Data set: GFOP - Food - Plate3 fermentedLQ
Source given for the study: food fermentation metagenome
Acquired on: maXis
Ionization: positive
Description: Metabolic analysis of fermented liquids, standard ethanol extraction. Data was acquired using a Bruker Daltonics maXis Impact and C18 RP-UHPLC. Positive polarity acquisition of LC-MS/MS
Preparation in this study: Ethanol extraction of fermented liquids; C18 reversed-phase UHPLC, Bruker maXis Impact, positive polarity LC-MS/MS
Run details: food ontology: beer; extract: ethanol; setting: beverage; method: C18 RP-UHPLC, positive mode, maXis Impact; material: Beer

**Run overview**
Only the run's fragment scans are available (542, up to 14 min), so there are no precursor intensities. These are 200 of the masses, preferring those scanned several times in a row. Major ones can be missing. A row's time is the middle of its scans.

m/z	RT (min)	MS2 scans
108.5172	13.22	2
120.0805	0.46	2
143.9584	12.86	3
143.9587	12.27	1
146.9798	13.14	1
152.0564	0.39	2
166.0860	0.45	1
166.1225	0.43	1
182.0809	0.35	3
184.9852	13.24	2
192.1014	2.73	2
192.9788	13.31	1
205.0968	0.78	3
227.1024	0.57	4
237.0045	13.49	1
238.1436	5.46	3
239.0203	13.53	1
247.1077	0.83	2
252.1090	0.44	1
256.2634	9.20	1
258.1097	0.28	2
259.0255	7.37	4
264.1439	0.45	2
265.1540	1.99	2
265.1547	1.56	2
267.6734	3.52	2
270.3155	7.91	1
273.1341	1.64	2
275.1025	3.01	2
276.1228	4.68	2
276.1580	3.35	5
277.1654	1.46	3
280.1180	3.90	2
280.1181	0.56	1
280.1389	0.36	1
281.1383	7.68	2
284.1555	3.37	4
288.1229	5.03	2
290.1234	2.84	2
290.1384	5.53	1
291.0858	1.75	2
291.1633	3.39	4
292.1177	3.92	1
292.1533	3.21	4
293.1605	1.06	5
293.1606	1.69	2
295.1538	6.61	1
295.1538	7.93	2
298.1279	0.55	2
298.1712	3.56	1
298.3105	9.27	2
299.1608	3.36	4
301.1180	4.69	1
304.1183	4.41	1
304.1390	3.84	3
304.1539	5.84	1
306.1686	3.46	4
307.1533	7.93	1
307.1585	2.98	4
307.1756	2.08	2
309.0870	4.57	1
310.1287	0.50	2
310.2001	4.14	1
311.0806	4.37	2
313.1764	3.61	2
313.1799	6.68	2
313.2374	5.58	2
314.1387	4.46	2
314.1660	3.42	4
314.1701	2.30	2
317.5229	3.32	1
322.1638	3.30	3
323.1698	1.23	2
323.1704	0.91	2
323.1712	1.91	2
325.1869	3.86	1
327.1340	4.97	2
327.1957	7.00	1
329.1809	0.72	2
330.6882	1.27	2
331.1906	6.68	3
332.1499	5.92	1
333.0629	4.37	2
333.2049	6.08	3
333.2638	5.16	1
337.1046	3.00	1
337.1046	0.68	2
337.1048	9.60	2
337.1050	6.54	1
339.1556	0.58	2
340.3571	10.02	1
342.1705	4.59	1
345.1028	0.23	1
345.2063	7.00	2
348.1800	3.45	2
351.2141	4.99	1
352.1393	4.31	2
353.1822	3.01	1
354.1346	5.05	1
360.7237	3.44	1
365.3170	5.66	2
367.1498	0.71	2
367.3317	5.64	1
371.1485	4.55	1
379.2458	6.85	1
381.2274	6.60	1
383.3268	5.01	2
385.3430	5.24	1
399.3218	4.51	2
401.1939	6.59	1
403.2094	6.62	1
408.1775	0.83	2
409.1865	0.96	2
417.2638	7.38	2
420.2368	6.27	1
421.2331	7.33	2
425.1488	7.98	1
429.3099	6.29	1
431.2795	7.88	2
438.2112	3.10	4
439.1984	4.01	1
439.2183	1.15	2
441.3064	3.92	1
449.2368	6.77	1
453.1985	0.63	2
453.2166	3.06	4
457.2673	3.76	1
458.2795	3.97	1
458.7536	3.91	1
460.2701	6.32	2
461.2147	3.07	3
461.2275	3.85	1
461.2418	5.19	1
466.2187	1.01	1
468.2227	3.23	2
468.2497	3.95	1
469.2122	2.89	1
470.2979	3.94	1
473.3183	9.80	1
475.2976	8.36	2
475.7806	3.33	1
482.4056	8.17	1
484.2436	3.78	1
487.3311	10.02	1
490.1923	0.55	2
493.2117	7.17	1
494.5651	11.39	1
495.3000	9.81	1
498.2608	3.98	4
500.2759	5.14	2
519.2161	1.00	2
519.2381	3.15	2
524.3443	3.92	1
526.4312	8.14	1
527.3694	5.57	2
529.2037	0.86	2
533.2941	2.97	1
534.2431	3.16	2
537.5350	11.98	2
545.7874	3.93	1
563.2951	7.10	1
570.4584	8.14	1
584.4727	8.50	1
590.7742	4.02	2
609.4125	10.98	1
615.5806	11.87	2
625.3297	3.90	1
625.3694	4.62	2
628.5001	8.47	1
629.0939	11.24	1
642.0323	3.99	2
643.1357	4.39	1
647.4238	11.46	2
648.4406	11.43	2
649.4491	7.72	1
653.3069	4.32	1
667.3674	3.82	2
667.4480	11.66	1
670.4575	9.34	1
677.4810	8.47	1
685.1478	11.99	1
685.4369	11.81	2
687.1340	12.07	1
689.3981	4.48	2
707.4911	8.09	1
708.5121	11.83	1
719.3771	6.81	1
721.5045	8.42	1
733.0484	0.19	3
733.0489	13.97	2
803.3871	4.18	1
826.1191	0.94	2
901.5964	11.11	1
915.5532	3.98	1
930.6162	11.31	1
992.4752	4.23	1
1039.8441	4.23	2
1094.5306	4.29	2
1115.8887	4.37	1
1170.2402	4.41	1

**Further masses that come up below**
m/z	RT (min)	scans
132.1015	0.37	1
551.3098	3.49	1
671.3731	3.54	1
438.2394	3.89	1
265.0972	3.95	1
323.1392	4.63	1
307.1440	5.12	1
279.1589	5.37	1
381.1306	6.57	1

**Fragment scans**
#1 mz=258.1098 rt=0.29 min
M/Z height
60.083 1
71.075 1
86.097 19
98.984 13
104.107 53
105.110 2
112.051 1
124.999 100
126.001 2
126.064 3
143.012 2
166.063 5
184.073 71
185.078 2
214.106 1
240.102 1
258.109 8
Putatively Glycero-3-phosphocholine (C8H20NO6P, [M+H]+): C[N+](C)(C)CCOP(=O)([O-])OCC(O)CO.
Peak assignments: 258.109 C8H21NO6P+ (precursor) | 184.073 C5H15NO4P+ phosphocholine head group | 166.063 C5H13NO3P+ (piece *P(=O)([O-])OCC[N+](C)(C)C) | 124.999 C2H6O4P+ | 104.107 C5H14NO+ choline | 98.984 H4O4P+ | 86.097 C5H12N+

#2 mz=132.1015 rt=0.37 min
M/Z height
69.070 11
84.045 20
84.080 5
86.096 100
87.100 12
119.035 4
[M+H]+ of C6H13NO2; a weak lead is Leucine, CC(C)CC(N)C(=O)O or something close to it. Confidence 0.62. Likely class: Carboxylic acids and derivatives.
Peak assignments: 86.096 C5H12N+ | 84.080 C5H10N+ | 84.045 C4H6NO+ | 69.070 C5H9+

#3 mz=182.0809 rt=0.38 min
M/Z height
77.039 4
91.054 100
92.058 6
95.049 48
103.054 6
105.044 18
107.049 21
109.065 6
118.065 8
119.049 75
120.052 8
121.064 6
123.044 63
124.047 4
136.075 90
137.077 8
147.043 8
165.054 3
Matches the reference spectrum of Tyrosine. Formula C9H11NO3, ion [M+H]+, structure NC(Cc1ccc(O)cc1)C(=O)O.
Peak assignments: 165.054 C9H9O3+ | 147.043 C9H7O2+ | 136.075 C8H10NO+ tyrosine immonium | 123.044 C7H7O2+ | 121.064 C8H9O+ | 119.049 C8H7O+ | 118.065 C8H8N+ | 109.065 C7H9O+ (piece *Cc1ccc(O)cc1) | 107.049 C7H7O+ hydroxybenzyl | 103.054 C8H7+ | 95.049 C6H7O+ (piece *c1ccc(O)cc1) | 91.054 C7H7+ benzyl/tropylium | 77.039 C6H5+ phenyl

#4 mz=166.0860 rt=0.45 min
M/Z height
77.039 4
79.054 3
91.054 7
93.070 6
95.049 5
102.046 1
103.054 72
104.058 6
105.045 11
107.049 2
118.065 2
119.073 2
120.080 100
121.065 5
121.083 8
Level 2: Phenylalanine | C9H11NO2 | [M+H]+ | NC(Cc1ccccc1)C(=O)O.
Peak assignments: 120.080 C8H10N+ phenylalanine immonium | 118.065 C8H8N+ | 103.054 C8H7+ | 95.049 C6H7O+ | 93.070 C7H9+ (piece *Cc1ccccc1) | 91.054 C7H7+ benzyl/tropylium | 79.054 C6H7+ (piece *c1ccccc1)

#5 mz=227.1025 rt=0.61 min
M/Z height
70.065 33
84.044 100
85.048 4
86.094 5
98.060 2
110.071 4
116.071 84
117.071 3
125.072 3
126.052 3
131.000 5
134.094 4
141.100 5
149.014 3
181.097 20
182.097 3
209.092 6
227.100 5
C10H14N2O4, seen as [M+H]+. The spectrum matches PyroGlu-Pro, O=C1CCC(C(=O)N2CCCC2C(=O)O)N1 (MSI level 2).
Peak assignments: 227.100 C10H15N2O4+ (precursor) | 209.092 C10H13N2O3+ | 181.097 C9H13N2O2+ | 116.071 C5H10NO2+ | 98.060 C5H8NO+ | 84.044 C4H6NO+ (piece *C1CCC(=O)N1) | 70.065 C4H8N+ pyrrolinium (proline/pyrrolidine immonium)

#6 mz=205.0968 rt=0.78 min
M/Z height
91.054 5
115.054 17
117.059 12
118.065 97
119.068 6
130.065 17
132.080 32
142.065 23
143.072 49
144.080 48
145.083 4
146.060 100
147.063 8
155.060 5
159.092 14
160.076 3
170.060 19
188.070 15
Neutral formula C11H12N2O2 ([M+H]+); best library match Tryptophan, SMILES c1cccc2[nH]cc(CC(N)C(=O)O)c12.
Peak assignments: 188.070 C11H10NO2+ | 170.060 C11H8NO+ | 159.092 C10H11N2+ tryptophan immonium | 146.060 C9H8NO+ | 144.080 C10H10N+ | 143.072 C10H9N+• | 142.065 C10H8N+ | 132.080 C9H10N+ (piece *Cc1c[nH]c2ccccc12) | 130.065 C9H8N+ indolylmethyl (quinolinium) | 118.065 C8H8N+ (piece *c1c[nH]c2ccccc12) | 115.054 C9H7+ | 91.054 C7H7+

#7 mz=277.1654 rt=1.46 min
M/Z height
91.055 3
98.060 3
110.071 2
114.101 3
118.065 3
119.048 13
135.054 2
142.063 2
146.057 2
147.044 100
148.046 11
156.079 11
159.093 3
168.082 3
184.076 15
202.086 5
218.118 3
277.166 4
Tentative: Coumaroyl agmatine (C14H20N4O2, [M+H]+), c1cc(C=CC(=O)NCCCCN=C(N)N)ccc1O, or a close isomer.
Peak assignments: 277.166 C14H21N4O2+ (precursor) | 147.044 C9H7O2+ | 119.048 C8H7O+ | 114.101 C5H12N3+ | 91.055 C7H7+

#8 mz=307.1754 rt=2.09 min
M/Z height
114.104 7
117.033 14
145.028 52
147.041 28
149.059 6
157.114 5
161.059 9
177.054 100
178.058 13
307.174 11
Tentative: Feruloyl agmatine (C15H22N4O3, [M+H]+), C(CCN=C(N)N)CNC(=O)C=Cc1ccc(O)c(OC)c1, or a close isomer.
Peak assignments: 307.174 C15H23N4O3+ (precursor) | 177.054 C10H9O3+ | 149.059 C9H9O2+ | 145.028 C9H5O2+ | 117.033 C8H5O+

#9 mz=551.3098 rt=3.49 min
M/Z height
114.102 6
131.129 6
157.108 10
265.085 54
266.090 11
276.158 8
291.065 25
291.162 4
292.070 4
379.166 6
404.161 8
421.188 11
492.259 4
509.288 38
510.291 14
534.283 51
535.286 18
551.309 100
Tentatively Hordatine A, NC(N)=NCCCCNC(=O)C=Cc1ccc2c(c1)C(C(=O)NCCCCN=C(N)N)C(c1ccc(O)cc1)O2 (C28H38N8O4, [M+H]+). Confidence 0.66.
Candidates for C28H38N8O4 [M+H]+, with the chance of each: Hordatine A, NC(N)=NCCCCNC(=O)C=Cc1ccc2c(c1)C(C(=O)NCCCCN=C(N)N)C(c1ccc(O)cc1)O2 66% | NNC=NCCCCNC(=O)C=Cc1ccc2c(c1)C(C(=O)NCCCCN=CNN)C(c1ccc(O)cc1)O2 4% | other 30%
Peak assignments: 551.309 C28H39N8O4+ (precursor) | 534.283 C28H36N7O4+ | 509.288 C27H37N6O4+ | 492.259 C27H34N5O4+ | 404.161 C23H22N3O4+ | 379.166 C22H23N2O4+ | 265.085 C17H13O3+ | 157.108 C6H13N4O+ | 131.129 C5H15N4+ | 114.102 C5H12N3+

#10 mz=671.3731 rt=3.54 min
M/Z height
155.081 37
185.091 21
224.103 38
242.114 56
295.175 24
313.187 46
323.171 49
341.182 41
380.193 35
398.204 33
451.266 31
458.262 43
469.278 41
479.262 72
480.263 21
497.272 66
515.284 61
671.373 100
[M+H]+ of C29H50N8O10; a weak lead is CC(C)C(NC(=O)CNC(=O)C(NC(=O)C(CO)NC(=O)C1CCCN1C(=O)CNC(=O)C(NC(=O)CN)C(C)C)C(C)C)C(=O)O or something close to it. Confidence 0.52.
Candidates for C29H50N8O10 [M+H]+, with the chance of each: CC(C)C(NC(=O)CNC(=O)C(NC(=O)C(CO)NC(=O)C1CCCN1C(=O)CNC(=O)C(NC(=O)CN)C(C)C)C(C)C)C(=O)O 41% | other 59%
Peak assignments: 671.373 C29H51N8O10+ (precursor) | 224.103 C10H14N3O3+ | 185.091 C8H13N2O3+ | 155.081 C7H11N2O2+

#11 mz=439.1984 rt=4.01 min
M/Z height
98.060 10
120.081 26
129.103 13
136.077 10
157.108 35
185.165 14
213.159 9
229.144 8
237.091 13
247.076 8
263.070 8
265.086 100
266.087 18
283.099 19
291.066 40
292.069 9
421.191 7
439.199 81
[M+H]+ of C23H26N4O5; a weak lead is NC(N)=NCCCCNC(=O)C1c2cc(C=CC(=O)O)ccc2OC1c1ccc(O)cc1 or something close to it. Confidence 0.50.
Candidates for C23H26N4O5 [M+H]+, with the chance of each: NC(N)=NCCCCNC(=O)C1c2cc(C=CC(=O)O)ccc2OC1c1ccc(O)cc1 38% | NC(N)=NCCCCNC(=O)C=Cc1ccc2c(c1)C(C(=O)O)C(c1ccc(O)cc1)O2 7% | N=C(N)NCCCCNC(=O)C1C(=Cc2ccc(O)cc2)C(=O)OC1c1ccc(O)cc1 (in silico) 3% | other 52%
Peak assignments: 439.199 C23H27N4O5+ (precursor) | 291.066 C18H11O4+ | 283.099 C20H13NO+• | 265.086 C17H13O3+ | 263.070 C17H11O3+ | 247.076 C17H11O2+ | 237.091 C16H13O2+ | 213.159 C11H21N2O2+ | 157.108 C6H13N4O+ | 120.081 C8H10N+ | 98.060 C5H8NO+

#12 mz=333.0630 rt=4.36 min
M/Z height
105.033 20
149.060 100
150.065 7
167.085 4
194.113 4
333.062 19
[M+Na]+ of C12H14N4O4S, probably Sulfadimethoxine, COc1cc(NS(=O)(=O)c2ccc(N)cc2)nc(OC)n1. Confidence 0.74. Likely class: Benzene and substituted derivatives. Another ion of the same compound would help confirm this.
Peak assignments: 333.062 C12H14N4NaO4S+ (precursor) | 149.060 C9H9O2+ | 105.033 C7H5O+

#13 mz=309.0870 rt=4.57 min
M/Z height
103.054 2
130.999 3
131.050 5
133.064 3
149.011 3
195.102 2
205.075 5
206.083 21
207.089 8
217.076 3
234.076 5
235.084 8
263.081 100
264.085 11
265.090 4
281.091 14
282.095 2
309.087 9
[M+H]+ of C17H12N2O4, probably Flazin, O=C(O)c1cc2c([nH]c3ccccc32)c(-c2ccc(CO)o2)n1. Confidence 0.80. Likely class: Harmala alkaloids.
Candidates for C17H12N2O4 [M+H]+, with the chance of each: Flazin, O=C(O)c1cc2c([nH]c3ccccc32)c(-c2ccc(CO)o2)n1 80% | other 20%
Peak assignments: 309.087 C17H13N2O4+ (precursor) | 281.091 C16H13N2O3+ | 263.081 C16H11N2O2+ | 206.083 C14H10N2+• | 205.075 C14H9N2+ | 131.050 C9H7O+

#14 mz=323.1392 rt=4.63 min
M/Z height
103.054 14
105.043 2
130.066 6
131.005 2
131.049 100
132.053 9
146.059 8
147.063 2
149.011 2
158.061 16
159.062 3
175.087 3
Tentatively O=C(C=Cc1ccccc1)NCCC1(O)C(=O)Nc2ccccc21 (C19H18N2O3, [M+H]+). Confidence 0.68.
Candidates for C19H18N2O3 [M+H]+, with the chance of each: O=C(C=Cc1ccccc1)NCCC1(O)C(=O)Nc2ccccc21 68% | other 32%
Peak assignments: 146.059 C9H8NO+ | 131.049 C9H7O+ | 103.054 C8H7+

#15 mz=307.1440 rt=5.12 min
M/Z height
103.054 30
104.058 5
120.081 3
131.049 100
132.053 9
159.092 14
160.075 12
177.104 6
Tentatively N-[2-(5-hydroxy-1H-indol-3-yl)ethyl]-3-phenylprop-2-enamide, O=C(C=Cc1ccccc1)NCCc1c[nH]c2ccc(O)cc12 (C19H18N2O2, [M+H]+). Confidence 0.61.
Candidates for C19H18N2O2 [M+H]+, with the chance of each: N-[2-(5-hydroxy-1H-indol-3-yl)ethyl]-3-phenylprop-2-enamide, O=C(C=Cc1ccccc1)NCCc1c[nH]c2ccc(O)cc12 61% | other 39%
Peak assignments: 160.075 C10H10NO+ | 159.092 C10H11N2+ | 131.049 C9H7O+ | 103.054 C8H7+

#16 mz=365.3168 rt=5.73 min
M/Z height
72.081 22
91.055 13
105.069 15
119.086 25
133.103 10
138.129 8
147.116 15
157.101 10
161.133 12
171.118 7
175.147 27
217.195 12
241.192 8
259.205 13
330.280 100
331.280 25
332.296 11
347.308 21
A weak lead: FA 18:3;O amide of putrescine, C22H40N2O2, [M+H]+. Confidence 0.86.
Peak assignments: 330.280 C22H36NO+ | 217.195 C16H25+ | 175.147 C13H19+ | 157.101 C12H13+ | 147.116 C11H15+ | 119.086 C9H11+ | 105.069 C8H9+ | 91.055 C7H7+ | 72.081 C4H10N+

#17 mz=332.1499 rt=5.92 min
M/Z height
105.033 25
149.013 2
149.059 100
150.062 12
C18H18O5, seen as [M+NH4]+; assigned to Diethylene glycol dibenzoate, O=C(OCCOCCOC(=O)c1ccccc1)c1ccccc1. Confidence 0.97.
Candidates for C18H18O5 [M+NH4]+, with the chance of each: Diethylene glycol dibenzoate, O=C(OCCOCCOC(=O)c1ccccc1)c1ccccc1 97% | other 3%
Peak assignments: 149.059 C9H9O2+ (piece *CCOC(=O)c1ccccc1) | 105.033 C7H5O+ benzoyl

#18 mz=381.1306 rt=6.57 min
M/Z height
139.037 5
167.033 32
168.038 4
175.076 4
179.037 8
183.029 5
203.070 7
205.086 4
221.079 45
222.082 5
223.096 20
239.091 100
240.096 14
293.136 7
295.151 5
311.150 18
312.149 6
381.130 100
[M+Na]+ of C20H22O6, probably Triethylene glycol dibenzoate, O=C(OCCOCCOCCOC(=O)c1ccccc1)c1ccccc1. Another ion of the same compound would help confirm this. Confidence 0.77.
Peak assignments: 381.130 C20H22NaO6+ (precursor) | 239.091 C12H15O5+ | 223.096 C12H15O4+ (piece *COCCOCCOC(=O)c1ccccc1) | 221.079 C12H13O4+ | 205.086 C12H13O3+ | 203.070 C12H11O3+ | 167.033 C8H7O4+ | 139.037 C5H8NaO3+

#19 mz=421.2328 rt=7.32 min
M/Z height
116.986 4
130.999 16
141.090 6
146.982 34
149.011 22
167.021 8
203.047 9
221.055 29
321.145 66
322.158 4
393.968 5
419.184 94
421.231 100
C18H39O7P, seen as [M+Na]+; assigned to Tri(butoxyethyl)phosphate, CCCCOCCOP(=O)(OCCOCCCC)OCCOCCCC.

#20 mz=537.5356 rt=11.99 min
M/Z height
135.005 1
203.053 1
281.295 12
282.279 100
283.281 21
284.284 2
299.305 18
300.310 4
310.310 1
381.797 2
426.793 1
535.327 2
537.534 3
[M+H]+ of C34H68N2O2; a weak lead is N-[2-(hexadecanoylamino)ethyl]hexadecanamide, CCCCCCCCCCCCCCCC(=O)NCCNC(=O)CCCCCCCCCCCCCCC or something close to it. Confidence 0.68.
Peak assignments: 537.534 C34H69N2O2+ (precursor) | 299.305 C18H39N2O+ | 282.279 C18H36NO+ | 281.295 C18H37N2+

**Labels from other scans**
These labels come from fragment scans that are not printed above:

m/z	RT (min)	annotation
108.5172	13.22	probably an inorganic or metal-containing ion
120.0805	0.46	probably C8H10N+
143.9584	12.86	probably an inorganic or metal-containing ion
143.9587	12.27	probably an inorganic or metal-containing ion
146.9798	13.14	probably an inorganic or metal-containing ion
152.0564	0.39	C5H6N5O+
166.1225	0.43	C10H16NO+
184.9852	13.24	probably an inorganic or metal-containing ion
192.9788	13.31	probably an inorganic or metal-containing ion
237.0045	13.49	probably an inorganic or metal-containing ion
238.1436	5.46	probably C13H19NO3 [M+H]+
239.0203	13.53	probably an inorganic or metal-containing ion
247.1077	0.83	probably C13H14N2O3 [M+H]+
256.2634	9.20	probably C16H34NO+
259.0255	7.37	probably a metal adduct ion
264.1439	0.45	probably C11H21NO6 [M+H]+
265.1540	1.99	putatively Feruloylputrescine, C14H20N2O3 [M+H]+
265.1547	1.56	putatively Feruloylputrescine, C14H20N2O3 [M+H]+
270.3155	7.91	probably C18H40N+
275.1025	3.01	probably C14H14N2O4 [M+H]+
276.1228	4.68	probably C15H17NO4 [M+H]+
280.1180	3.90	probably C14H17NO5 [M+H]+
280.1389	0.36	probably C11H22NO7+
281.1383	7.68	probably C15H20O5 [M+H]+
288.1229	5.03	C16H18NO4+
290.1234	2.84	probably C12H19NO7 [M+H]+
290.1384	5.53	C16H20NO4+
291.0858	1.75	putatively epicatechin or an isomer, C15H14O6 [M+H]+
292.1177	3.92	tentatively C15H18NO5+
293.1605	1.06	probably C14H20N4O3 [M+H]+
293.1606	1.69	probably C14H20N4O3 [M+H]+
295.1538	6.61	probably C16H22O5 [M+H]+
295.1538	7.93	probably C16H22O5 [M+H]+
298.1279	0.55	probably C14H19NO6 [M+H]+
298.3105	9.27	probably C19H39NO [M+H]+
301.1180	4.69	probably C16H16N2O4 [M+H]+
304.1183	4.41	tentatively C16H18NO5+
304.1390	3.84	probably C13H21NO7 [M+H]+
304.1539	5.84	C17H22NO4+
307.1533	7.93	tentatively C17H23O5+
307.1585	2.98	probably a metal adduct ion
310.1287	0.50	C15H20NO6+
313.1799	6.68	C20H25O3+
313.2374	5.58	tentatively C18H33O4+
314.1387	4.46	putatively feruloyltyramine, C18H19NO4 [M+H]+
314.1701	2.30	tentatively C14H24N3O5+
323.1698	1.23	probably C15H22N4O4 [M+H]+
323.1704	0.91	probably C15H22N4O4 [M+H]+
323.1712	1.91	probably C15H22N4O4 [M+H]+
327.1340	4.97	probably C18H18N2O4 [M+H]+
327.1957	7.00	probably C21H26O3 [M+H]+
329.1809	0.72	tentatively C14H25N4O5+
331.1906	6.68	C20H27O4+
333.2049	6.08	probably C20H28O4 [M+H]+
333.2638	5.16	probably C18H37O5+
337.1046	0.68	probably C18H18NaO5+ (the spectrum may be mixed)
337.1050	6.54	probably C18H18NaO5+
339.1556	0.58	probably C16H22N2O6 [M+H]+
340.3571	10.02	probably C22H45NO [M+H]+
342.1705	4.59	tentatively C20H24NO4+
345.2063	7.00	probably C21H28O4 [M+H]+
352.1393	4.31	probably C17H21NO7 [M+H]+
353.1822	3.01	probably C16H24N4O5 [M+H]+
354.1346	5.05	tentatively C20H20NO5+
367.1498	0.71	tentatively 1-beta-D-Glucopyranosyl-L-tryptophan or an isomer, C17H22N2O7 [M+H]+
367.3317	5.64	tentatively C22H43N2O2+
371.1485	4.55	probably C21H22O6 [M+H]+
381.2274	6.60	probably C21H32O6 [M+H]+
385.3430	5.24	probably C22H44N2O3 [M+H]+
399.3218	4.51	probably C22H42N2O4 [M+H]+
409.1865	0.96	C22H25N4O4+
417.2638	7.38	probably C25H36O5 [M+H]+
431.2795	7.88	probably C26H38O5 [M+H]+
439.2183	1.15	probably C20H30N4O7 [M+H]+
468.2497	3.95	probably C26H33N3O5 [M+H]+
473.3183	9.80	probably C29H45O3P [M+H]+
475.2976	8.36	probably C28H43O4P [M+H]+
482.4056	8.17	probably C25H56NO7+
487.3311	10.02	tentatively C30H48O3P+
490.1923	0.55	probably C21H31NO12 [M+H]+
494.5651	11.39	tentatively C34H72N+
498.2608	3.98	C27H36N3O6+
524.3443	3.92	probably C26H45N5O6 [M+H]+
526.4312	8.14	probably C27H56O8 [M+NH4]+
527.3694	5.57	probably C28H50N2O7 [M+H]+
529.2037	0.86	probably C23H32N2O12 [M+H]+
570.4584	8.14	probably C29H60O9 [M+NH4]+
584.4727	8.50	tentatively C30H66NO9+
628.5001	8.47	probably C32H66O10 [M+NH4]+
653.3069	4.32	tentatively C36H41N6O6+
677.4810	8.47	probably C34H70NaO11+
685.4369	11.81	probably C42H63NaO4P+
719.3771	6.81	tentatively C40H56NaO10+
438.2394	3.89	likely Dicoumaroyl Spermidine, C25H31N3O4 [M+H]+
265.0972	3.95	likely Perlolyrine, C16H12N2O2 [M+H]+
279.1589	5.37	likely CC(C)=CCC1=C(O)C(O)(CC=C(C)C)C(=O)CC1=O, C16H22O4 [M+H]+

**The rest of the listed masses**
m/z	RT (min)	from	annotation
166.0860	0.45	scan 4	putatively Phenylalanine, C9H11NO2 [M+H]+
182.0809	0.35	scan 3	putatively Tyrosine, C9H11NO3 [M+H]+
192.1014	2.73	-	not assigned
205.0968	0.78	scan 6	putatively Tryptophan, C11H12N2O2 [M+H]+
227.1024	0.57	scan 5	putatively PyroGlu-Pro, C10H14N2O4 [M+H]+
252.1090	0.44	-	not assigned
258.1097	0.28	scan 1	putatively Glycero-3-phosphocholine, C8H20NO6P [M+H]+
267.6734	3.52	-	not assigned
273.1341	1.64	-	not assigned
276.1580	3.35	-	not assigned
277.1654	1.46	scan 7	tentatively Coumaroyl agmatine or an isomer, C14H20N4O2 [M+H]+
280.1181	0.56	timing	probably [M+H-H2O]+ of the molecule that gives 298.1279 (C14H19NO6)
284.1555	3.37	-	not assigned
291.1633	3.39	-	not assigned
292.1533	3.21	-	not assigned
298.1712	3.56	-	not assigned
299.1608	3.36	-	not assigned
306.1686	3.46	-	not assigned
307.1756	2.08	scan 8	tentatively Feruloyl agmatine or an isomer, C15H22N4O3 [M+H]+
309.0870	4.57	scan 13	likely Flazin, C17H12N2O4 [M+H]+
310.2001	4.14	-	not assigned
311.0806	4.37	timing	probably [M+H]+ of the molecule that gives 333.0629 (likely Sulfadimethoxine), often an added standard
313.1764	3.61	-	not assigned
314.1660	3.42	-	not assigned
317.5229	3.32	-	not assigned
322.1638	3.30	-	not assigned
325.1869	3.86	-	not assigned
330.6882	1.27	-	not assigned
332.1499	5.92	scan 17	Diethylene glycol dibenzoate, C18H18O5 [M+NH4]+, usually a lab contaminant
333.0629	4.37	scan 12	likely Sulfadimethoxine, C12H14N4O4S [M+Na]+, often an added standard
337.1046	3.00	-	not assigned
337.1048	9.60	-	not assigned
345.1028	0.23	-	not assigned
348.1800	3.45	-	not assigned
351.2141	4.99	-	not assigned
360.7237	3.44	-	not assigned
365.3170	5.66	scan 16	tentatively FA 18:3;O amide of putrescine, C22H40N2O2 [M+H]+
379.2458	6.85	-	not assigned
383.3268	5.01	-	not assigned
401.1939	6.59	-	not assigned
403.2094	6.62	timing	probably [M+Na]+ of the molecule that gives 381.2274 (C21H32O6)
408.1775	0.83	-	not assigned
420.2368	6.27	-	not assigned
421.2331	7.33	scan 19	likely Tri(butoxyethyl)phosphate, C18H39O7P [M+Na]+, usually a lab contaminant
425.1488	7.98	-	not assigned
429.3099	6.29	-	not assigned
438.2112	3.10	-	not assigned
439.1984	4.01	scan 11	tentatively NC(N)=NCCCCNC(=O)C1c2cc(C=CC(=O)O)ccc2OC1c1ccc(O)cc1 or an isomer, C23H26N4O5 [M+H]+
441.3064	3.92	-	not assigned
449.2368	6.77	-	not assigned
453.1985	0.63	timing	probably [2M+H]+ of the molecule that gives 227.1024 (putatively PyroGlu-Pro)
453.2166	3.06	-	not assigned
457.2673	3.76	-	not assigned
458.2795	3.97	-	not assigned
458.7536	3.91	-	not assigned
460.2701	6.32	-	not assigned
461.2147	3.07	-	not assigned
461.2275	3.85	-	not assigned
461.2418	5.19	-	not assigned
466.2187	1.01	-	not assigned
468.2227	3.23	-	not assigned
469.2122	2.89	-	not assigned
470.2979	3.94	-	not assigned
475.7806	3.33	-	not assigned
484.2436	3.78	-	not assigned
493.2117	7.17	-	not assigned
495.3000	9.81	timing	probably [M+Na]+ of the molecule that gives 473.3183 (C29H45O3P)
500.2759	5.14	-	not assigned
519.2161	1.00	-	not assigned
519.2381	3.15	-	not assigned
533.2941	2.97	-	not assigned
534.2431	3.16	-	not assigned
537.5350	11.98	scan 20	tentatively N-[2-(hexadecanoylamino)ethyl]hexadecanamide or an isomer, C34H68N2O2 [M+H]+, usually a lab contaminant
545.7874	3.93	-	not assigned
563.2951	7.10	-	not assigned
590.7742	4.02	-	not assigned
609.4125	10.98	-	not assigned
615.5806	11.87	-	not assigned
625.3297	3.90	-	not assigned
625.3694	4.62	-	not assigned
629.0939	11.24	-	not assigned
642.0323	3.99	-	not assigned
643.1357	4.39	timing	probably [2M+Na]+ of the molecule that gives 333.0629 (likely Sulfadimethoxine), often an added standard
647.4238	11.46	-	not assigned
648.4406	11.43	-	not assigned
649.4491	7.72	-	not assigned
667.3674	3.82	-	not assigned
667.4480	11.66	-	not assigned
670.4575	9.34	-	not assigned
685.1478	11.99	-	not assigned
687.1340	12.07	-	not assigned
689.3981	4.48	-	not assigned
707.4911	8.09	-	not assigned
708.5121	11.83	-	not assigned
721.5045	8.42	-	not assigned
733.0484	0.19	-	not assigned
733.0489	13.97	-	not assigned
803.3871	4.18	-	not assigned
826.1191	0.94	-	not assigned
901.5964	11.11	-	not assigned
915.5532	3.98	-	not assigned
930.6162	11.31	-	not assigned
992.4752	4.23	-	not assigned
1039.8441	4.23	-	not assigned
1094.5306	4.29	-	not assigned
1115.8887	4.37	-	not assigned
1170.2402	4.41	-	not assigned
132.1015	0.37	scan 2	tentatively Leucine or an isomer, C6H13NO2 [M+H]+
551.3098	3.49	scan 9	tentatively Hordatine A, C28H38N8O4 [M+H]+
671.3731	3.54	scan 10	tentatively CC(C)C(NC(=O)CNC(=O)C(NC(=O)C(CO)NC(=O)C1CCCN1C(=O)CNC(=O)C(NC(=O)CN)C(C)C)C(C)C)C(=O)O or an isomer, C29H50N8O10 [M+H]+
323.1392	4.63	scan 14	tentatively O=C(C=Cc1ccccc1)NCCC1(O)C(=O)Nc2ccccc21, C19H18N2O3 [M+H]+
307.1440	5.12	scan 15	tentatively N-[2-(5-hydroxy-1H-indol-3-yl)ethyl]-3-phenylprop-2-enamide, C19H18N2O2 [M+H]+
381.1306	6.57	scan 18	likely Triethylene glycol dibenzoate, C20H22O6 [M+Na]+, usually a lab contaminant

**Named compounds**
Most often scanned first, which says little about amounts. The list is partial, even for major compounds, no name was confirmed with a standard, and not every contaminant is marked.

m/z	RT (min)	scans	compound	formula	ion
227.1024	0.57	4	putatively PyroGlu-Pro	C10H14N2O4	[M+H]+
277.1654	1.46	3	tentatively Coumaroyl agmatine or an isomer	C14H20N4O2	[M+H]+
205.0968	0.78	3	putatively Tryptophan	C11H12N2O2	[M+H]+
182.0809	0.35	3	putatively Tyrosine	C9H11NO3	[M+H]+
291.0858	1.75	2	putatively epicatechin or an isomer	C15H14O6	[M+H]+
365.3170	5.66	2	tentatively FA 18:3;O amide of putrescine	C22H40N2O2	[M+H]+
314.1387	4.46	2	putatively feruloyltyramine	C18H19NO4	[M+H]+
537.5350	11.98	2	tentatively N-[2-(hexadecanoylamino)ethyl]hexadecanamide or an isomer, usually a lab contaminant	C34H68N2O2	[M+H]+
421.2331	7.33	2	likely Tri(butoxyethyl)phosphate, usually a lab contaminant	C18H39O7P	[M+Na]+
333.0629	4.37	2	likely Sulfadimethoxine, often an added standard	C12H14N4O4S	[M+Na]+
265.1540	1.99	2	putatively Feruloylputrescine	C14H20N2O3	[M+H]+
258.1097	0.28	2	putatively Glycero-3-phosphocholine	C8H20NO6P	[M+H]+
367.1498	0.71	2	tentatively 1-beta-D-Glucopyranosyl-L-tryptophan or an isomer	C17H22N2O7	[M+H]+
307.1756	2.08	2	tentatively Feruloyl agmatine or an isomer	C15H22N4O3	[M+H]+
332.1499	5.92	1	Diethylene glycol dibenzoate, usually a lab contaminant	C18H18O5	[M+NH4]+
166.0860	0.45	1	putatively Phenylalanine	C9H11NO2	[M+H]+
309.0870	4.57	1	likely Flazin	C17H12N2O4	[M+H]+
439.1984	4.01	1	tentatively NC(N)=NCCCCNC(=O)C1c2cc(C=CC(=O)O)ccc2OC1c1ccc(O)cc1 or an isomer	C23H26N4O5	[M+H]+
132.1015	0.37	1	tentatively Leucine or an isomer	C6H13NO2	[M+H]+
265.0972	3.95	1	likely Perlolyrine	C16H12N2O2	[M+H]+
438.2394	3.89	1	likely Dicoumaroyl Spermidine	C25H31N3O4	[M+H]+
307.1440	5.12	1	tentatively N-[2-(5-hydroxy-1H-indol-3-yl)ethyl]-3-phenylprop-2-enamide	C19H18N2O2	[M+H]+
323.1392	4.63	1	tentatively O=C(C=Cc1ccccc1)NCCC1(O)C(=O)Nc2ccccc21	C19H18N2O3	[M+H]+
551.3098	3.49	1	tentatively Hordatine A	C28H38N8O4	[M+H]+
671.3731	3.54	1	tentatively CC(C)C(NC(=O)CNC(=O)C(NC(=O)C(CO)NC(=O)C1CCCN1C(=O)CNC(=O)C(NC(=O)CN)C(C)C)C(C)C)C(=O)O or an isomer	C29H50N8O10	[M+H]+
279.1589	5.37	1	likely CC(C)=CCC1=C(O)C(O)(CC=C(C)C)C(=O)CC1=O	C16H22O4	[M+H]+
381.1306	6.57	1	likely Triethylene glycol dibenzoate, usually a lab contaminant	C20H22O6	[M+Na]+